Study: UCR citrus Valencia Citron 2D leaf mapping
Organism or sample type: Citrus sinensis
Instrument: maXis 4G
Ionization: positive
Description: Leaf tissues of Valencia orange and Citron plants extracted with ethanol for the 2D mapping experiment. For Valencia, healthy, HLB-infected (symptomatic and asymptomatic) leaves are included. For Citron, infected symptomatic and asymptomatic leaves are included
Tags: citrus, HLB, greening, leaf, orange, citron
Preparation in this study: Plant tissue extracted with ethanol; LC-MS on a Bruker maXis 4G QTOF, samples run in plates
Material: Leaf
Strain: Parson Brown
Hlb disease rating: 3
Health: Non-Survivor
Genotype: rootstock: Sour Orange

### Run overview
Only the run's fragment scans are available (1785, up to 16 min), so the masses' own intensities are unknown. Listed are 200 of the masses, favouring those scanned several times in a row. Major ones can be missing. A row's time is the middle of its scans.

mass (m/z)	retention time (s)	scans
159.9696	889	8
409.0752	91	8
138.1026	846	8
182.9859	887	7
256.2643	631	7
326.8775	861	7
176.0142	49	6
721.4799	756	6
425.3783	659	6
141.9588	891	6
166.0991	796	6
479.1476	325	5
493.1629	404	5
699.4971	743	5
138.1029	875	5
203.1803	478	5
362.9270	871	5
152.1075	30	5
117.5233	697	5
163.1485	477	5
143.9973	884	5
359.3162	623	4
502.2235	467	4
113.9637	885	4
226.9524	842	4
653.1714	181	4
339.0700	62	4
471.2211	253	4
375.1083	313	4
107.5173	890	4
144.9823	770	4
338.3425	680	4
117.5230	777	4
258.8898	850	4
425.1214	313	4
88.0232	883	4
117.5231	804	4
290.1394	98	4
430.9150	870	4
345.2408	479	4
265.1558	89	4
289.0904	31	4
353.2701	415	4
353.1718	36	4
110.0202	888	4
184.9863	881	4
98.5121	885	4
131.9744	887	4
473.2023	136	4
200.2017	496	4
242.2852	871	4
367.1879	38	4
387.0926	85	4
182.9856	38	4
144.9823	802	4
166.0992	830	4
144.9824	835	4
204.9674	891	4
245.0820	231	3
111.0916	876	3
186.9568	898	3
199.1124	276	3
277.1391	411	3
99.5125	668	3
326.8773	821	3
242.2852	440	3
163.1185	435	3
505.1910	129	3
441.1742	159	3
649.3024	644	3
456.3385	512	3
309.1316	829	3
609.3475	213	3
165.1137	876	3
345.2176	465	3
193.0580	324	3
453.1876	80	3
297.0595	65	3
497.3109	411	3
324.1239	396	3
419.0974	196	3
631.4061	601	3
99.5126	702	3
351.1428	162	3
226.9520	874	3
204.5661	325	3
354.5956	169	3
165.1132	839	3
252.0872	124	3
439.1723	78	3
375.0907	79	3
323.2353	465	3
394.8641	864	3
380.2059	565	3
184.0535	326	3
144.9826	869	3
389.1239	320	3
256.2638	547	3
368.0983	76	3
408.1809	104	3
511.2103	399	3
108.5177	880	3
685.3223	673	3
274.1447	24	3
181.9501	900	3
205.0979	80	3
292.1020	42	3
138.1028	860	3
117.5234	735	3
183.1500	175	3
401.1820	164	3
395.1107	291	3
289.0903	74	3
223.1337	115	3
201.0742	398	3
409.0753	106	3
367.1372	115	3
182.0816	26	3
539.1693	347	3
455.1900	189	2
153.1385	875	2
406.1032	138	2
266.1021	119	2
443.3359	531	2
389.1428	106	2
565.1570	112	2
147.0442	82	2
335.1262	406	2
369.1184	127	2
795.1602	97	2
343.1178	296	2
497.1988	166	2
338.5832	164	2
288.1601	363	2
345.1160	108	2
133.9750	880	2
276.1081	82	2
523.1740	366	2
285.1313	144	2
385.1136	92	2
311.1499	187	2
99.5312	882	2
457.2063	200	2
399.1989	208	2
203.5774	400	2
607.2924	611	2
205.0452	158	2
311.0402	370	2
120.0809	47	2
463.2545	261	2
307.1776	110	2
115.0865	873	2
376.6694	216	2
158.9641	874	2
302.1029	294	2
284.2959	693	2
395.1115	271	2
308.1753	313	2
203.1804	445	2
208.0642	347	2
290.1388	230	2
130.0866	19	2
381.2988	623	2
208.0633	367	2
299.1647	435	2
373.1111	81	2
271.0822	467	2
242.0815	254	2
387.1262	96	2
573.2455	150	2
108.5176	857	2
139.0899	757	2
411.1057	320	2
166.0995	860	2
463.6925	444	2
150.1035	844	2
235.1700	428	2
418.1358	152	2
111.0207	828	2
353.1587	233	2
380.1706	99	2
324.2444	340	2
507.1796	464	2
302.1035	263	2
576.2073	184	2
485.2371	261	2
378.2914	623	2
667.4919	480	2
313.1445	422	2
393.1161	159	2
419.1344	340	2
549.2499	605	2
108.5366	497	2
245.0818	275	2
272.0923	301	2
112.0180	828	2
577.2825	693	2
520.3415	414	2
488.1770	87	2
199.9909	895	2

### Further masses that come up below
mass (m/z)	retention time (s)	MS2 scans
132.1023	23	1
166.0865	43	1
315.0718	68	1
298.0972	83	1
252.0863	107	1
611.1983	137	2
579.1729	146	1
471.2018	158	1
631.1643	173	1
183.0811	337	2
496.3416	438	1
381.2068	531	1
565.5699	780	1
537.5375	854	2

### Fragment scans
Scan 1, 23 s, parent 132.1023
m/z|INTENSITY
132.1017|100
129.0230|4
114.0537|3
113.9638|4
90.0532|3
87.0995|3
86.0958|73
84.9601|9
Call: Tentatively Leucine, CC(C)CC(N)C(=O)O or a related isomer (C6H13NO2, [M+H]+). Estimated probability 0.60.
Peaks:
132.1017: precursor
86.0958: C5H12N+ (CH2O2 lost)

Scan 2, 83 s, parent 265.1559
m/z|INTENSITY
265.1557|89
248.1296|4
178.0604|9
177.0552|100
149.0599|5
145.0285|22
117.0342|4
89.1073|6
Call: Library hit: Feruloylputrescine; C14H20N2O3; [M+H]+; c1(O)ccc(C=CC(=O)NCCCCN)cc1OC.
Peaks:
265.1557: precursor
248.1296: C14H18NO3+ (NH3 lost)
177.0552: C10H9O3+ feruloyl acylium
149.0599: C9H9O2+
145.0285: C9H5O2+
117.0342: C8H5O+
89.1073: C4H13N2+

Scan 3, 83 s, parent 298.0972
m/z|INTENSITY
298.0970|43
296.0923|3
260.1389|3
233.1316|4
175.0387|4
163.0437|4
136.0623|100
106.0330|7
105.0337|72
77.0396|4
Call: [M+H]+ of C11H15N5O3S, probably 5'-methylthioadenosine, CSCC1OC(n2cnc3c(N)ncnc32)C(O)C1O. Estimated probability 0.76.
Candidates for C11H15N5O3S [M+H]+, with the chance of each:
0.76 5'-methylthioadenosine, CSCC1OC(n2cnc3c(N)ncnc32)C(O)C1O
0.24 none of these
Peaks:
163.0437: C6H11O3S+
136.0623: C5H6N5+ protonated adenine
106.0330: C3H8NOS+
105.0337: C7H5O+
77.0396: C6H5+

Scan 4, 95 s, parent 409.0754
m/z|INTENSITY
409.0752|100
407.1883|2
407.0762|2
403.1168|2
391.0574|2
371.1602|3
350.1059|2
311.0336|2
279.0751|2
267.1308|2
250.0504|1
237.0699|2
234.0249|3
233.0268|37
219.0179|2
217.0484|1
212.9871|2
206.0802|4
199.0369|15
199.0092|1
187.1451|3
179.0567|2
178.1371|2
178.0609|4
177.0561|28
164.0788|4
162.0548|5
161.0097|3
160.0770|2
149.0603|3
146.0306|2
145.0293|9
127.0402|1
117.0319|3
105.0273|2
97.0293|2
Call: [M+Na]+ of C16H18O11; probably O-Feruloylgalactaric acid, COc1cc(C=CC(=O)OC(C(=O)O)C(O)C(O)C(O)C(=O)O)ccc1O or a near isomer. This scan alone may not settle the call. Estimated probability 0.85.
Candidates for C16H18O11 [M+Na]+, with the chance of each:
0.47 O-Feruloylgalactaric acid, COc1cc(C=CC(=O)OC(C(=O)O)C(O)C(O)C(O)C(=O)O)ccc1O
0.53 none of these
Peaks:
409.0752: precursor
149.0603: C9H9O2+
145.0293: C9H5O2+
97.0293: C5H5O2+

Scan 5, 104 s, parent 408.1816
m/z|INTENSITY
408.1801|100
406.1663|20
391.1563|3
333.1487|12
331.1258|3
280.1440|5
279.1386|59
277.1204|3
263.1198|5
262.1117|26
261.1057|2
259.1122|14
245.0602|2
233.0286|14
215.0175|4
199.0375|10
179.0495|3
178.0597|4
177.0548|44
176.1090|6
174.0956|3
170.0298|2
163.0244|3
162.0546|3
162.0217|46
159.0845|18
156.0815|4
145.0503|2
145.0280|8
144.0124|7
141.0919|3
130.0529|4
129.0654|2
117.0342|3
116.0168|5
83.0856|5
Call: Tentatively CCCC(CCO)SCC(NC(=O)CCC(N)C(=O)O)C(=O)NCC(=O)O or a related isomer (C16H29N3O7S, [M+H]+). Estimated probability 0.51.
Candidates for C16H29N3O7S [M+H]+, with the chance of each:
0.23 CCCC(CCO)SCC(NC(=O)CCC(N)C(=O)O)C(=O)NCC(=O)O
0.77 none of these
Peaks:
408.1801: precursor
391.1563: C16H27N2O7S+ (NH3 lost)
333.1487: C14H25N2O5S+ (C2H5NO2 lost)
279.1386: C11H23N2O4S+
263.1198: C14H19N2OS+
262.1117: C11H20NO4S+
259.1122: C11H19N2O3S+
177.0548: C10H9O3+
176.1090: C8H18NOS+
174.0956: C8H16NOS+
162.0546: C9H8NO2+
162.0217: C5H8NO3S+
159.0845: C8H15OS+
156.0815: C11H10N+
145.0280: C9H5O2+
141.0919: C8H13O2+
117.0342: C8H5O+
116.0168: C4H6NOS+
83.0856: C6H11+

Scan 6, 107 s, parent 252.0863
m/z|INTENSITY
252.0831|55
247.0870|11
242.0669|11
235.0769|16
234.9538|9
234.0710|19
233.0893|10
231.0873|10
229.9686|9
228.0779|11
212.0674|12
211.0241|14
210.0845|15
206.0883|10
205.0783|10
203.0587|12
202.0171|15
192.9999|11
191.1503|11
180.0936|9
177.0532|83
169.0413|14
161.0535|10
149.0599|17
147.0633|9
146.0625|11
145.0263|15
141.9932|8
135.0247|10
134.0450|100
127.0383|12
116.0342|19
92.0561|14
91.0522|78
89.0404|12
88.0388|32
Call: [M+H]+ of C12H13NO5; probably Phenylacetylaspartic acid, O=C(O)CC(NC(=O)Cc1ccccc1)C(=O)O or a near isomer.

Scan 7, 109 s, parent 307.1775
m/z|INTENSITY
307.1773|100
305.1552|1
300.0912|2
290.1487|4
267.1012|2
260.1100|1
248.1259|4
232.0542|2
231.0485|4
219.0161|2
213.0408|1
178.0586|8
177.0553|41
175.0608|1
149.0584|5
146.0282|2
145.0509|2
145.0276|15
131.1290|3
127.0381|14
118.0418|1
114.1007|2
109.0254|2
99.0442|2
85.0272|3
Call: [M+H]+ of C15H22N4O3, probably Feruloyl agmatine, COc1cc(C=CC(=O)NCCCCNC(=N)N)ccc1O. Estimated probability 0.79. Class: Cinnamic acids and derivatives.
Candidates for C15H22N4O3 [M+H]+, with the chance of each:
0.79 Feruloyl agmatine, COc1cc(C=CC(=O)NCCCCNC(=N)N)ccc1O
0.21 none of these
Peaks:
307.1773: precursor
290.1487: C15H20N3O3+ (NH3 lost)
177.0553: C10H9O3+ feruloyl acylium
145.0509: C7H5N4+
145.0276: C9H5O2+
131.1290: C5H15N4+
127.0381: C6H7O3+
99.0442: C5H7O2+

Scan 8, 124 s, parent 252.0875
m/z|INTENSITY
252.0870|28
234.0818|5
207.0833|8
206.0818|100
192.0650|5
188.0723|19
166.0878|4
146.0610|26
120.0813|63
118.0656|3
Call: [M+H]+ of C12H13NO5, probably n-carboxyacetyl-d-phenylalanine, O=C(O)CC(=O)NC(Cc1ccccc1)C(=O)O. Estimated probability 0.73. Class: Carboxylic acids and derivatives.
Candidates for C12H13NO5 [M+H]+, with the chance of each:
0.73 n-carboxyacetyl-d-phenylalanine, O=C(O)CC(=O)NC(Cc1ccccc1)C(=O)O
0.27 none of these
Peaks:
252.0870: precursor
206.0818: C11H12NO3+ (CH2O2 lost)
192.0650: C10H10NO3+ (C2H4O2 lost)
146.0610: C9H8NO+
120.0813: C8H10N+ phenylalanine immonium

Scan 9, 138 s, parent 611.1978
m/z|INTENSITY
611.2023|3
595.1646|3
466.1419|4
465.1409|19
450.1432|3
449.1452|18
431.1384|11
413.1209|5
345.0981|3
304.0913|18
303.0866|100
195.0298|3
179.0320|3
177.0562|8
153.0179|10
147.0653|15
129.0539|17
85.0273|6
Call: C28H34O15, [M+H]+: Hesperidin or an isomer (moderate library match). COc1ccc(C2CC(=O)c3c(O)cc(OC4OC(COC5OC(C)C(O)C(O)C5O)C(O)C(O)C4O)cc3O2)cc1O The spectrum does not separate it from Neohesperidin (COc1ccc(C2CC(=O)c3c(O)cc(OC4OC(CO)C(O)C(O)C4OC4OC(C)C(O)C(O)C4O)cc3O2)cc1O).
Peaks:
611.2023: precursor
465.1409: C22H25O11+
449.1452: C22H25O10+
431.1384: C15H27O14+
413.1209: C22H21O8+
345.0981: C18H17O7+
303.0866: C16H15O6+
195.0298: C9H7O5+
153.0179: C7H5O4+
147.0653: C6H11O4+
129.0539: C6H9O3+
85.0273: C4H5O2+

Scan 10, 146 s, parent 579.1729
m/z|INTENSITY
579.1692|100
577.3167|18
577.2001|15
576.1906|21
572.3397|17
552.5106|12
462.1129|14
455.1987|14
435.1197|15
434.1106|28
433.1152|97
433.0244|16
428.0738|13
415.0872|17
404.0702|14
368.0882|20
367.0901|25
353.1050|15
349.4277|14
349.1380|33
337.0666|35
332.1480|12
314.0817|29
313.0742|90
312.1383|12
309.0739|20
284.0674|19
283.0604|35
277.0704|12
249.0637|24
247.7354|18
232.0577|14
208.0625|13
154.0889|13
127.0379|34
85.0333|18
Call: Tentatively Vitexin-2''-O-rhamnoside, CC1OC(OC2C(c3c(O)cc(O)c4c(=O)cc(-c5ccc(O)cc5)oc34)OC(CO)C(O)C2O)C(O)C(O)C1O or a related isomer (C27H30O14, [M+H]+). Estimated probability 0.55. Class: Flavonoids.
Peaks:
579.1692: precursor
433.1152: C21H21O10+
415.0872: C17H19O12+
367.0901: C13H19O12+
353.1050: C13H21O11+
313.0742: C10H17O11+
309.0739: C18H13O5+
283.0604: C16H11O5+
277.0704: C14H13O6+
127.0379: C6H7O3+

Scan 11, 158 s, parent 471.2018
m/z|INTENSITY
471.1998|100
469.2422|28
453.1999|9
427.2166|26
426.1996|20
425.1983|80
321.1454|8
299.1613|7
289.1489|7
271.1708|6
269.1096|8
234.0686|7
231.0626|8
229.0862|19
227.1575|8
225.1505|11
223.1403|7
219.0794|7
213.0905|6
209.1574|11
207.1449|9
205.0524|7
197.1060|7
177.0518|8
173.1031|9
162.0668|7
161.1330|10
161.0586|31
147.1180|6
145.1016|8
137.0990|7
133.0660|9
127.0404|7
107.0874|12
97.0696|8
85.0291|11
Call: [M+H]+ of C26H30O8; best candidate, uncertain: Limonin, CC1(C)OC2CC(=O)OCC23C1CC(=O)C1(C)C3CCC2(C)C(c3ccoc3)OC(=O)C3OC321. Estimated probability 0.61.
Candidates for C26H30O8 [M+H]+, with the chance of each:
0.61 Limonin, CC1(C)OC2CC(=O)OCC23C1CC(=O)C1(C)C3CCC2(C)C(c3ccoc3)OC(=O)C3OC321
0.08 CC1(C)OC2CC(=O)OCC23C1CC(=O)C1(C)C3CCC2(C)C(c3ccco3)OC(=O)C3OC321
0.31 none of these
Peaks:
471.1998: precursor
425.1983: C25H29O6+ (CH2O2 lost)
321.1454: C21H21O3+
299.1613: C19H23O3+
271.1708: C18H23O2+
229.0862: C14H13O3+
219.0794: C16H11O+
213.0905: C14H13O2+
161.1330: C12H17+
161.0586: C10H9O2+
147.1180: C11H15+
145.1016: C11H13+
133.0660: C9H9O+
85.0291: C4H5O2+

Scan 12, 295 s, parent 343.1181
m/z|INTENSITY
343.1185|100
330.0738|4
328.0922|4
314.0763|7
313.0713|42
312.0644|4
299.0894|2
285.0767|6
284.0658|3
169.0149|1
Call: [M+H]+ of C19H18O6. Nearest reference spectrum 6-Demethoxytangeretin, COc1ccc(-c2cc(=O)c3c(OC)cc(OC)c(OC)c3o2)cc1; the fit is partial, so an isomer is as likely.
Peaks:
343.1185: precursor
313.0713: C17H13O6+ (C2H6 lost)
299.0894: C17H15O5+ (C2H4O lost)
285.0767: C16H13O5+ (C3H6O lost)

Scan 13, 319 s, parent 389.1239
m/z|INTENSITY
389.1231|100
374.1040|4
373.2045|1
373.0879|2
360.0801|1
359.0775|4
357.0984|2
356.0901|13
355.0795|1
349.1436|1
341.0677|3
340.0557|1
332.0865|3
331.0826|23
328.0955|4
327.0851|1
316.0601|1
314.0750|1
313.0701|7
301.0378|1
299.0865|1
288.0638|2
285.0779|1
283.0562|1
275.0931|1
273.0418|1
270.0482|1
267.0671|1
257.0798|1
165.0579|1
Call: C20H20O8, [M+H]+: Artemetin or an isomer (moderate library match). c1cc(-c2oc3cc(OC)c(OC)c(O)c3c(=O)c2OC)cc(OC)c1OC.
Peaks:
389.1231: precursor
359.0775: C18H15O8+ (C2H6 lost)
355.0795: C19H15O7+
341.0677: C18H13O7+
331.0826: C17H15O7+ (C3H6O lost)
327.0851: C18H15O6+ (C2H6O2 lost)
313.0701: C17H13O6+ (C3H8O2 lost)
285.0779: C16H13O5+
275.0931: C15H15O5+
267.0671: C16H11O4+
257.0798: C15H13O4+

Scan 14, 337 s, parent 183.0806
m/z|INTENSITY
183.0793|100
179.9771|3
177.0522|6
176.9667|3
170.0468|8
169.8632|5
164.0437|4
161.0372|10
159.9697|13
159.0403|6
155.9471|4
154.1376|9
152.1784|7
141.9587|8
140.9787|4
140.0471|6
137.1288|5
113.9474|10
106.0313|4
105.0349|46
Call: Tentatively Benzophenone, O=C(c1ccccc1)c1ccccc1 or a related isomer (C13H10O, [M+H]+).

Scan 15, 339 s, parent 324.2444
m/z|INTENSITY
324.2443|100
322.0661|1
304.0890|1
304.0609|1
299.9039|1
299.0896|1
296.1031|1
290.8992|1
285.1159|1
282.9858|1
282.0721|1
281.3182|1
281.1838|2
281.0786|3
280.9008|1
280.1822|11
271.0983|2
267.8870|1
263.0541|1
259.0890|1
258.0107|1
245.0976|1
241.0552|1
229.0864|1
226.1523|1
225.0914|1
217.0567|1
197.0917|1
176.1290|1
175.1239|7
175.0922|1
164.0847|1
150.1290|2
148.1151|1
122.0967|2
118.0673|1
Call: [M+H]+ of C21H29N3, probably 4-[4-(diethylamino)benzenecarboximidoyl]-N,N-diethylaniline, CCN(CC)c1ccc(C(=N)c2ccc(N(CC)CC)cc2)cc1. Estimated probability 0.71.
Candidates for C21H29N3 [M+H]+, with the chance of each:
0.71 4-[4-(diethylamino)benzenecarboximidoyl]-N,N-diethylaniline, CCN(CC)c1ccc(C(=N)c2ccc(N(CC)CC)cc2)cc1
0.29 none of these
Peaks:
324.2443: precursor
280.1822: C18H22N3+ (C3H8 lost)
175.1239: C11H15N2+
150.1290: C10H16N+
122.0967: C8H12N+

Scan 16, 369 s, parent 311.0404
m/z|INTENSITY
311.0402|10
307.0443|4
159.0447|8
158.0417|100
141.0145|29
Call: [M+H]+ of C14H9ClF2N2O2: Diflubenzuron, O=C(NC(=O)c1c(F)cccc1F)Nc1ccc(Cl)cc1. Estimated probability 0.93.
Candidates for C14H9ClF2N2O2 [M+H]+, with the chance of each:
0.93 Diflubenzuron, O=C(NC(=O)c1c(F)cccc1F)Nc1ccc(Cl)cc1
0.07 none of these
Peaks:
311.0402: precursor
158.0417: C7H6F2NO+

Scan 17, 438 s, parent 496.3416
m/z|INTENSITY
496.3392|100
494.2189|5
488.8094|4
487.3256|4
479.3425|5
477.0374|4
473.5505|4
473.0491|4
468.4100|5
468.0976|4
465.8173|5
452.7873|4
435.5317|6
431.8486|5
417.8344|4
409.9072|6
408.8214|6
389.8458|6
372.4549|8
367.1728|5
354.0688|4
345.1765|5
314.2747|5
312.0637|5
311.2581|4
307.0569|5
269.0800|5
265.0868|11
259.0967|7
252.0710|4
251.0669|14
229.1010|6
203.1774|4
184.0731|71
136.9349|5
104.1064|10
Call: Fragments are those of a lysophosphatidylcholine. Mass fits LPC 16:0, C24H50NO7P, as [M+H]+. Branching and the place of the chain on the backbone are not determined.
Peaks:
496.3392: precursor
311.2581: C19H35O3+
251.0669: C9H16O6P+
203.1774: C15H23+
184.0731: C5H15NO4P+
104.1064: C5H14NO+

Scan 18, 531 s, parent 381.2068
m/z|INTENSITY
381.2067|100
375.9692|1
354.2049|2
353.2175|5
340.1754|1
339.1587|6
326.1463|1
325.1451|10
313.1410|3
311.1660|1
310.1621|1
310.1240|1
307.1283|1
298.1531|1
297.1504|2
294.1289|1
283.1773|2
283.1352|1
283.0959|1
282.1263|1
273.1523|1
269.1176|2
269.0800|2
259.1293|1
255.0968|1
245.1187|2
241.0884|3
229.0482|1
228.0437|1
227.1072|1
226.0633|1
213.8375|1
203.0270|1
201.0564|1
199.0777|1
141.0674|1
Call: Tentatively Clausarin, C=CC(C)(C)c1cc2c(O)c3c(c(C(C)(C)C=C)c2oc1=O)OC(C)(C)C=C3 or a related isomer (C24H28O4, [M+H]+). Estimated probability 0.56.
Candidates for C24H28O4 [M+H]+, with the chance of each:
0.15 Clausarin, C=CC(C)(C)c1cc2c(O)c3c(c(C(C)(C)C=C)c2oc1=O)OC(C)(C)C=C3
0.85 none of these
Peaks:
381.2067: precursor
339.1587: C21H23O4+ (C3H6 lost)
325.1451: C20H21O4+ (C4H8 lost)
313.1410: C19H21O4+ (C5H8 lost)
311.1660: C20H23O3+ (C4H6O lost)
297.1504: C19H21O3+ (C5H8O lost)
283.1352: C18H19O3+ (C6H10O lost)
283.0959: C17H15O4+ (C7H14 lost)
269.1176: C17H17O3+
269.0800: C16H13O4+
245.1187: C15H17O3+
229.0482: C13H9O4+
227.1072: C15H15O2+

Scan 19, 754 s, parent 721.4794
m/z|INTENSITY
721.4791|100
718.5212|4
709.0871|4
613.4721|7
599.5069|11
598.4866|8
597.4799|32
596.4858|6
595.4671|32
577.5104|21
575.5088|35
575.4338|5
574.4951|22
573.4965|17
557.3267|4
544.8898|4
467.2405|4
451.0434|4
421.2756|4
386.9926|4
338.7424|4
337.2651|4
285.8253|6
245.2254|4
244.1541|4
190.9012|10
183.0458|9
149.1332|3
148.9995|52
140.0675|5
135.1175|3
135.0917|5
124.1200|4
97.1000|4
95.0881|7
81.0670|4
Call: Tentatively CCC=CCC=CCC=CCCCCCCCC(=O)OC(COC(=O)CCCCCCCCCCCCCCC)COP(=O)(O)OCC or a related isomer (C39H71O8P, [M+Na]+). Another ion of the same compound would help confirm this. Estimated probability 0.68.
Peaks:
721.4791: precursor
557.3267: C29H50O8P+
149.1332: C11H17+
135.1175: C10H15+
97.1000: C7H13+

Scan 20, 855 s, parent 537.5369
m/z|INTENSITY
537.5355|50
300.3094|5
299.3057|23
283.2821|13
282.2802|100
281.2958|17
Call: Tentatively N-[2-(hexadecanoylamino)ethyl]hexadecanamide, CCCCCCCCCCCCCCCC(=O)NCCNC(=O)CCCCCCCCCCCCCCC or a related isomer (C34H68N2O2, [M+H]+). Estimated probability 0.68.
Peaks:
537.5355: precursor
299.3057: C18H39N2O+
282.2802: C18H36NO+
281.2958: C18H37N2+

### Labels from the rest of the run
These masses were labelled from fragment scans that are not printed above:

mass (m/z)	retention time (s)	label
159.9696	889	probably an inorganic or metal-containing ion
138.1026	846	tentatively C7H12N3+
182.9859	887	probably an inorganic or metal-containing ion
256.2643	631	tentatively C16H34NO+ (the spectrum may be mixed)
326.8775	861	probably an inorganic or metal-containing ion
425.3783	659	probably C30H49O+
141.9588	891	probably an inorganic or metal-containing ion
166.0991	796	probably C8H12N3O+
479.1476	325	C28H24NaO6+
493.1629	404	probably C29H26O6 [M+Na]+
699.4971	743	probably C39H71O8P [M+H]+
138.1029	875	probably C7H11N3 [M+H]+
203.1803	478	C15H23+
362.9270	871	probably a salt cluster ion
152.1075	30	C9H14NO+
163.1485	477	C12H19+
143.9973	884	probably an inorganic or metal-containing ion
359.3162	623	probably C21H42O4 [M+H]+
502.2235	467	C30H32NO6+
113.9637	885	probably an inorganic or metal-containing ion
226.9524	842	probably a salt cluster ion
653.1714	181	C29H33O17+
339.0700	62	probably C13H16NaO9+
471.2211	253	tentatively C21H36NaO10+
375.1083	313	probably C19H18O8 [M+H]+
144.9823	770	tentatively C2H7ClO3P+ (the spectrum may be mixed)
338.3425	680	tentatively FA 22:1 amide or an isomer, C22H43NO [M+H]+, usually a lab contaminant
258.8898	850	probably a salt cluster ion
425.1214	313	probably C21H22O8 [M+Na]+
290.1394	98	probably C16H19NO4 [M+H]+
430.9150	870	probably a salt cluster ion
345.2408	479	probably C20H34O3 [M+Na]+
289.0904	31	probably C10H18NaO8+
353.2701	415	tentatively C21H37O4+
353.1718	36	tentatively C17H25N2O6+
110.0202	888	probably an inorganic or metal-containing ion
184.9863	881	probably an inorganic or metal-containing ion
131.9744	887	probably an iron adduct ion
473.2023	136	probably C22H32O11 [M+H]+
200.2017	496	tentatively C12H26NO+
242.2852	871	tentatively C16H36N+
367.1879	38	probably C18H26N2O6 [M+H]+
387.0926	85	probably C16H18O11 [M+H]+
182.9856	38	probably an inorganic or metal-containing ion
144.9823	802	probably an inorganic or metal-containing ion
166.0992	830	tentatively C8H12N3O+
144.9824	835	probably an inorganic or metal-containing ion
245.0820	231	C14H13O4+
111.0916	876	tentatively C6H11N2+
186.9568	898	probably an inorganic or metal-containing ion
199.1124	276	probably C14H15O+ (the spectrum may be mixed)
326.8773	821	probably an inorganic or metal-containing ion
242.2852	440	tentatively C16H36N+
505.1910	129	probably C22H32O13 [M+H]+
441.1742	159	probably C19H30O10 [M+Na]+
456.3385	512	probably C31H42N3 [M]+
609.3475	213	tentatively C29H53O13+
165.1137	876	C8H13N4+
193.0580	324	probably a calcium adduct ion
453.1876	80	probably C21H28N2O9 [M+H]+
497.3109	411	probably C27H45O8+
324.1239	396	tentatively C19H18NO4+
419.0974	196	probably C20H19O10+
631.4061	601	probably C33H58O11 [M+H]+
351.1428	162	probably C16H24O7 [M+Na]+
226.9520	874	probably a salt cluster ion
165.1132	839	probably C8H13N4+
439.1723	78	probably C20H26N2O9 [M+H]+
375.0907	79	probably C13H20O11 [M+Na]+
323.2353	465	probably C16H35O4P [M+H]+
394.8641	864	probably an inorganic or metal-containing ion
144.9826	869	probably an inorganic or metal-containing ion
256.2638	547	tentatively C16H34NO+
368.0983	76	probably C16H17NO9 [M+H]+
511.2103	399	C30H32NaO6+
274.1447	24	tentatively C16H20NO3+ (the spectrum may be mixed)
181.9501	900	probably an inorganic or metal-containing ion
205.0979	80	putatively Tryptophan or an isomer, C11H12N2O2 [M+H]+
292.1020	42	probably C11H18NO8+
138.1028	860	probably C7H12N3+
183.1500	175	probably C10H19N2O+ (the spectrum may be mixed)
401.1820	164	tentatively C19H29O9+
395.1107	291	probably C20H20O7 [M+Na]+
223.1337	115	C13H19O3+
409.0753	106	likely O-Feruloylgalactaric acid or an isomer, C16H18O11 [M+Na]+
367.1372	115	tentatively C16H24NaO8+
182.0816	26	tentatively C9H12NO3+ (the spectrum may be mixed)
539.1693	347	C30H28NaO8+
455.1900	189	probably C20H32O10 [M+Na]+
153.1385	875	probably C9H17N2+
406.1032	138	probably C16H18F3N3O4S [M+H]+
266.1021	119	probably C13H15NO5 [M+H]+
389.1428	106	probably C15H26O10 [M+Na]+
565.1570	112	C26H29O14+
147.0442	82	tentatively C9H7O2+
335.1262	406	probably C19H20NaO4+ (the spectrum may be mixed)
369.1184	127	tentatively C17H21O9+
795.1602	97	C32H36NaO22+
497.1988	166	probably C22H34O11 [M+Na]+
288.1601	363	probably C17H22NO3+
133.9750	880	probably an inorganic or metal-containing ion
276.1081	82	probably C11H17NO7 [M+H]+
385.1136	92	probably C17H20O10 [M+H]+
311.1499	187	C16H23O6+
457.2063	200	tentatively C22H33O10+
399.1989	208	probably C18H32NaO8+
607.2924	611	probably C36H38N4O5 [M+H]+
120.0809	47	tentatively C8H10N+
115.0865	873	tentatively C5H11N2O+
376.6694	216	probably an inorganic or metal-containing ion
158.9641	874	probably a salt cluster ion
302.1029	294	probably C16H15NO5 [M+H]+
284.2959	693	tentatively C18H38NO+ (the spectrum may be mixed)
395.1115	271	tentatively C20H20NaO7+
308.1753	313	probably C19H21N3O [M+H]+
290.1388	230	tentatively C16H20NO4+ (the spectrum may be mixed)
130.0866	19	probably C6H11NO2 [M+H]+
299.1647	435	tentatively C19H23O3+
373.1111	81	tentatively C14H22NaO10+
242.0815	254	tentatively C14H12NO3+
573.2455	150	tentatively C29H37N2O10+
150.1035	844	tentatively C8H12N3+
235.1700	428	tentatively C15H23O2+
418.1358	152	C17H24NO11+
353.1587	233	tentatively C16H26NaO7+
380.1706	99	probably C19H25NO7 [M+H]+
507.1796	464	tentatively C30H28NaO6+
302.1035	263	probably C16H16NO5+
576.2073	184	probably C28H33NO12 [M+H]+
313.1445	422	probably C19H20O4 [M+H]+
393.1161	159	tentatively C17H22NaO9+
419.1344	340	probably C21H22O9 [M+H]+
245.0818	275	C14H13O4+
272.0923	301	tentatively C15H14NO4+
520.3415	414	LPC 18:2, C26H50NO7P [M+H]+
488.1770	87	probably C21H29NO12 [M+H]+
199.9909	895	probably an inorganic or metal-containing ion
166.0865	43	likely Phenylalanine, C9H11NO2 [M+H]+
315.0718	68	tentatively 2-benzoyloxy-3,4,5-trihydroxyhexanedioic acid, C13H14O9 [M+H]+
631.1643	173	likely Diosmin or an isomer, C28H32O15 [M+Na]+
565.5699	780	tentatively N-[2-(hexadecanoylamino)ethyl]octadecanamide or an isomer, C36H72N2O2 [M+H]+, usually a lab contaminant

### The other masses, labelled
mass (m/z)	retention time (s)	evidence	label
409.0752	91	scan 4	likely O-Feruloylgalactaric acid or an isomer, C16H18O11 [M+Na]+
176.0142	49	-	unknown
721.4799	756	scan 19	tentatively CCC=CCC=CCC=CCCCCCCCC(=O)OC(COC(=O)CCCCCCCCCCCCCCC)COP(=O)(O)OCC or an isomer, C39H71O8P [M+Na]+
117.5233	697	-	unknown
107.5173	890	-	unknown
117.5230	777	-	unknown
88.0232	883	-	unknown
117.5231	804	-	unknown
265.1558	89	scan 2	putatively Feruloylputrescine, C14H20N2O3 [M+H]+
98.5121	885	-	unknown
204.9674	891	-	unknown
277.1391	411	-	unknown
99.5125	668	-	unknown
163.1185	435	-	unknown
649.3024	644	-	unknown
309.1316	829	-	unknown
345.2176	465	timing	probably [M+Na]+ of the molecule that gives 323.2353 (C16H35O4P)
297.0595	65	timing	probably [M+H-H2O]+ of the molecule that gives 315.0718 (C13H14O9)
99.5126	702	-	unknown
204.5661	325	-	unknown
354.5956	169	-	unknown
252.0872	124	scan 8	likely n-carboxyacetyl-d-phenylalanine, C12H13NO5 [M+H]+
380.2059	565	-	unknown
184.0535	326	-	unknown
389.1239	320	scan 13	tentatively Artemetin or an isomer, C20H20O8 [M+H]+
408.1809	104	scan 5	tentatively CCCC(CCO)SCC(NC(=O)CCC(N)C(=O)O)C(=O)NCC(=O)O or an isomer, C16H29N3O7S [M+H]+
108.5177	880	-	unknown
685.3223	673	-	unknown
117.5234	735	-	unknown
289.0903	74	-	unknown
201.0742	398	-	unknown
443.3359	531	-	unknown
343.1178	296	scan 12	tentatively 6-Demethoxytangeretin or an isomer, C19H18O6 [M+H]+
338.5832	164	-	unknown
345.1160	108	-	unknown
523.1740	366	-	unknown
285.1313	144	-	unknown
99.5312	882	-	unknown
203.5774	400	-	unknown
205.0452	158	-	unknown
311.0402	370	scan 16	Diflubenzuron, C14H9ClF2N2O2 [M+H]+
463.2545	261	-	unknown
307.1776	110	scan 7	likely Feruloyl agmatine, C15H22N4O3 [M+H]+
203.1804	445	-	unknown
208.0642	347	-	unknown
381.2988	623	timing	probably [M+Na]+ of the molecule that gives 359.3162 (C21H42O4)
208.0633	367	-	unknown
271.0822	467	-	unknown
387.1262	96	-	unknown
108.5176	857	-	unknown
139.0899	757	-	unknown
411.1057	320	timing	probably [M+Na]+ of the molecule that gives 389.1239 (tentatively Artemetin or an isomer)
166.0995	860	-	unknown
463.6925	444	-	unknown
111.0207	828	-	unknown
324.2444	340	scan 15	likely 4-[4-(diethylamino)benzenecarboximidoyl]-N,N-diethylaniline, C21H29N3 [M+H]+, usually a lab contaminant
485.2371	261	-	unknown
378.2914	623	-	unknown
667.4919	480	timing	probably [2M+Na]+ of the molecule that gives 345.2408 (C20H34O3)
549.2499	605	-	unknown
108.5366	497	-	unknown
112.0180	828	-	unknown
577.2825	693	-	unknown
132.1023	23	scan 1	tentatively Leucine or an isomer, C6H13NO2 [M+H]+
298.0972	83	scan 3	likely 5'-methylthioadenosine, C11H15N5O3S [M+H]+
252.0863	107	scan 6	likely Phenylacetylaspartic acid or an isomer, C12H13NO5 [M+H]+
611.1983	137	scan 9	tentatively Hesperidin or an isomer, C28H34O15 [M+H]+
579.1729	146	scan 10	tentatively Vitexin-2''-O-rhamnoside or an isomer, C27H30O14 [M+H]+
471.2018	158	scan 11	tentatively Limonin, C26H30O8 [M+H]+
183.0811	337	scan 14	tentatively Benzophenone or an isomer, C13H10O [M+H]+, usually a lab contaminant
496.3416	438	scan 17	LPC 16:0, C24H50NO7P [M+H]+
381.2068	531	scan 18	tentatively Clausarin or an isomer, C24H28O4 [M+H]+
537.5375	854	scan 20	tentatively N-[2-(hexadecanoylamino)ethyl]hexadecanamide or an isomer, C34H68N2O2 [M+H]+, usually a lab contaminant

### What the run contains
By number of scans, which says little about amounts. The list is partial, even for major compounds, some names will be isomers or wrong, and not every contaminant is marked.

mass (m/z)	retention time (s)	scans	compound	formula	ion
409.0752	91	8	likely O-Feruloylgalactaric acid or an isomer	C16H18O11	[M+Na]+
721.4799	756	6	tentatively CCC=CCC=CCC=CCCCCCCCC(=O)OC(COC(=O)CCCCCCCCCCCCCCC)COP(=O)(O)OCC or an isomer	C39H71O8P	[M+Na]+
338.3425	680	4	tentatively FA 22:1 amide or an isomer, usually a lab contaminant	C22H43NO	[M+H]+
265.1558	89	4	putatively Feruloylputrescine	C14H20N2O3	[M+H]+
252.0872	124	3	likely n-carboxyacetyl-d-phenylalanine	C12H13NO5	[M+H]+
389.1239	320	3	tentatively Artemetin or an isomer	C20H20O8	[M+H]+
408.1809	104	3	tentatively CCCC(CCO)SCC(NC(=O)CCC(N)C(=O)O)C(=O)NCC(=O)O or an isomer	C16H29N3O7S	[M+H]+
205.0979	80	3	putatively Tryptophan or an isomer	C11H12N2O2	[M+H]+
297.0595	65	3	tentatively 2-benzoyloxy-3,4,5-trihydroxyhexanedioic acid	C13H14O9	probably [M+H-H2O]+
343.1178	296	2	tentatively 6-Demethoxytangeretin or an isomer	C19H18O6	[M+H]+
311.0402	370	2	Diflubenzuron	C14H9ClF2N2O2	[M+H]+
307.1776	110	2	likely Feruloyl agmatine	C15H22N4O3	[M+H]+
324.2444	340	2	likely 4-[4-(diethylamino)benzenecarboximidoyl]-N,N-diethylaniline, usually a lab contaminant	C21H29N3	[M+H]+
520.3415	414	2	LPC 18:2	C26H50NO7P	[M+H]+
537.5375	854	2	tentatively N-[2-(hexadecanoylamino)ethyl]hexadecanamide or an isomer, usually a lab contaminant	C34H68N2O2	[M+H]+
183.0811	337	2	tentatively Benzophenone or an isomer, usually a lab contaminant	C13H10O	[M+H]+
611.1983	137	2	tentatively Hesperidin or an isomer	C28H34O15	[M+H]+
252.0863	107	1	likely Phenylacetylaspartic acid or an isomer	C12H13NO5	[M+H]+
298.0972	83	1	likely 5'-methylthioadenosine	C11H15N5O3S	[M+H]+
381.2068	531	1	tentatively Clausarin or an isomer	C24H28O4	[M+H]+
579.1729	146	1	tentatively Vitexin-2''-O-rhamnoside or an isomer	C27H30O14	[M+H]+
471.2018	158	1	tentatively Limonin	C26H30O8	[M+H]+
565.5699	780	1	tentatively N-[2-(hexadecanoylamino)ethyl]octadecanamide or an isomer, usually a lab contaminant	C36H72N2O2	[M+H]+
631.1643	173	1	likely Diosmin or an isomer	C28H32O15	[M+Na]+
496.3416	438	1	LPC 16:0	C24H50NO7P	[M+H]+
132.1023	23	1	tentatively Leucine or an isomer	C6H13NO2	[M+H]+
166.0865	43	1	likely Phenylalanine	C9H11NO2	[M+H]+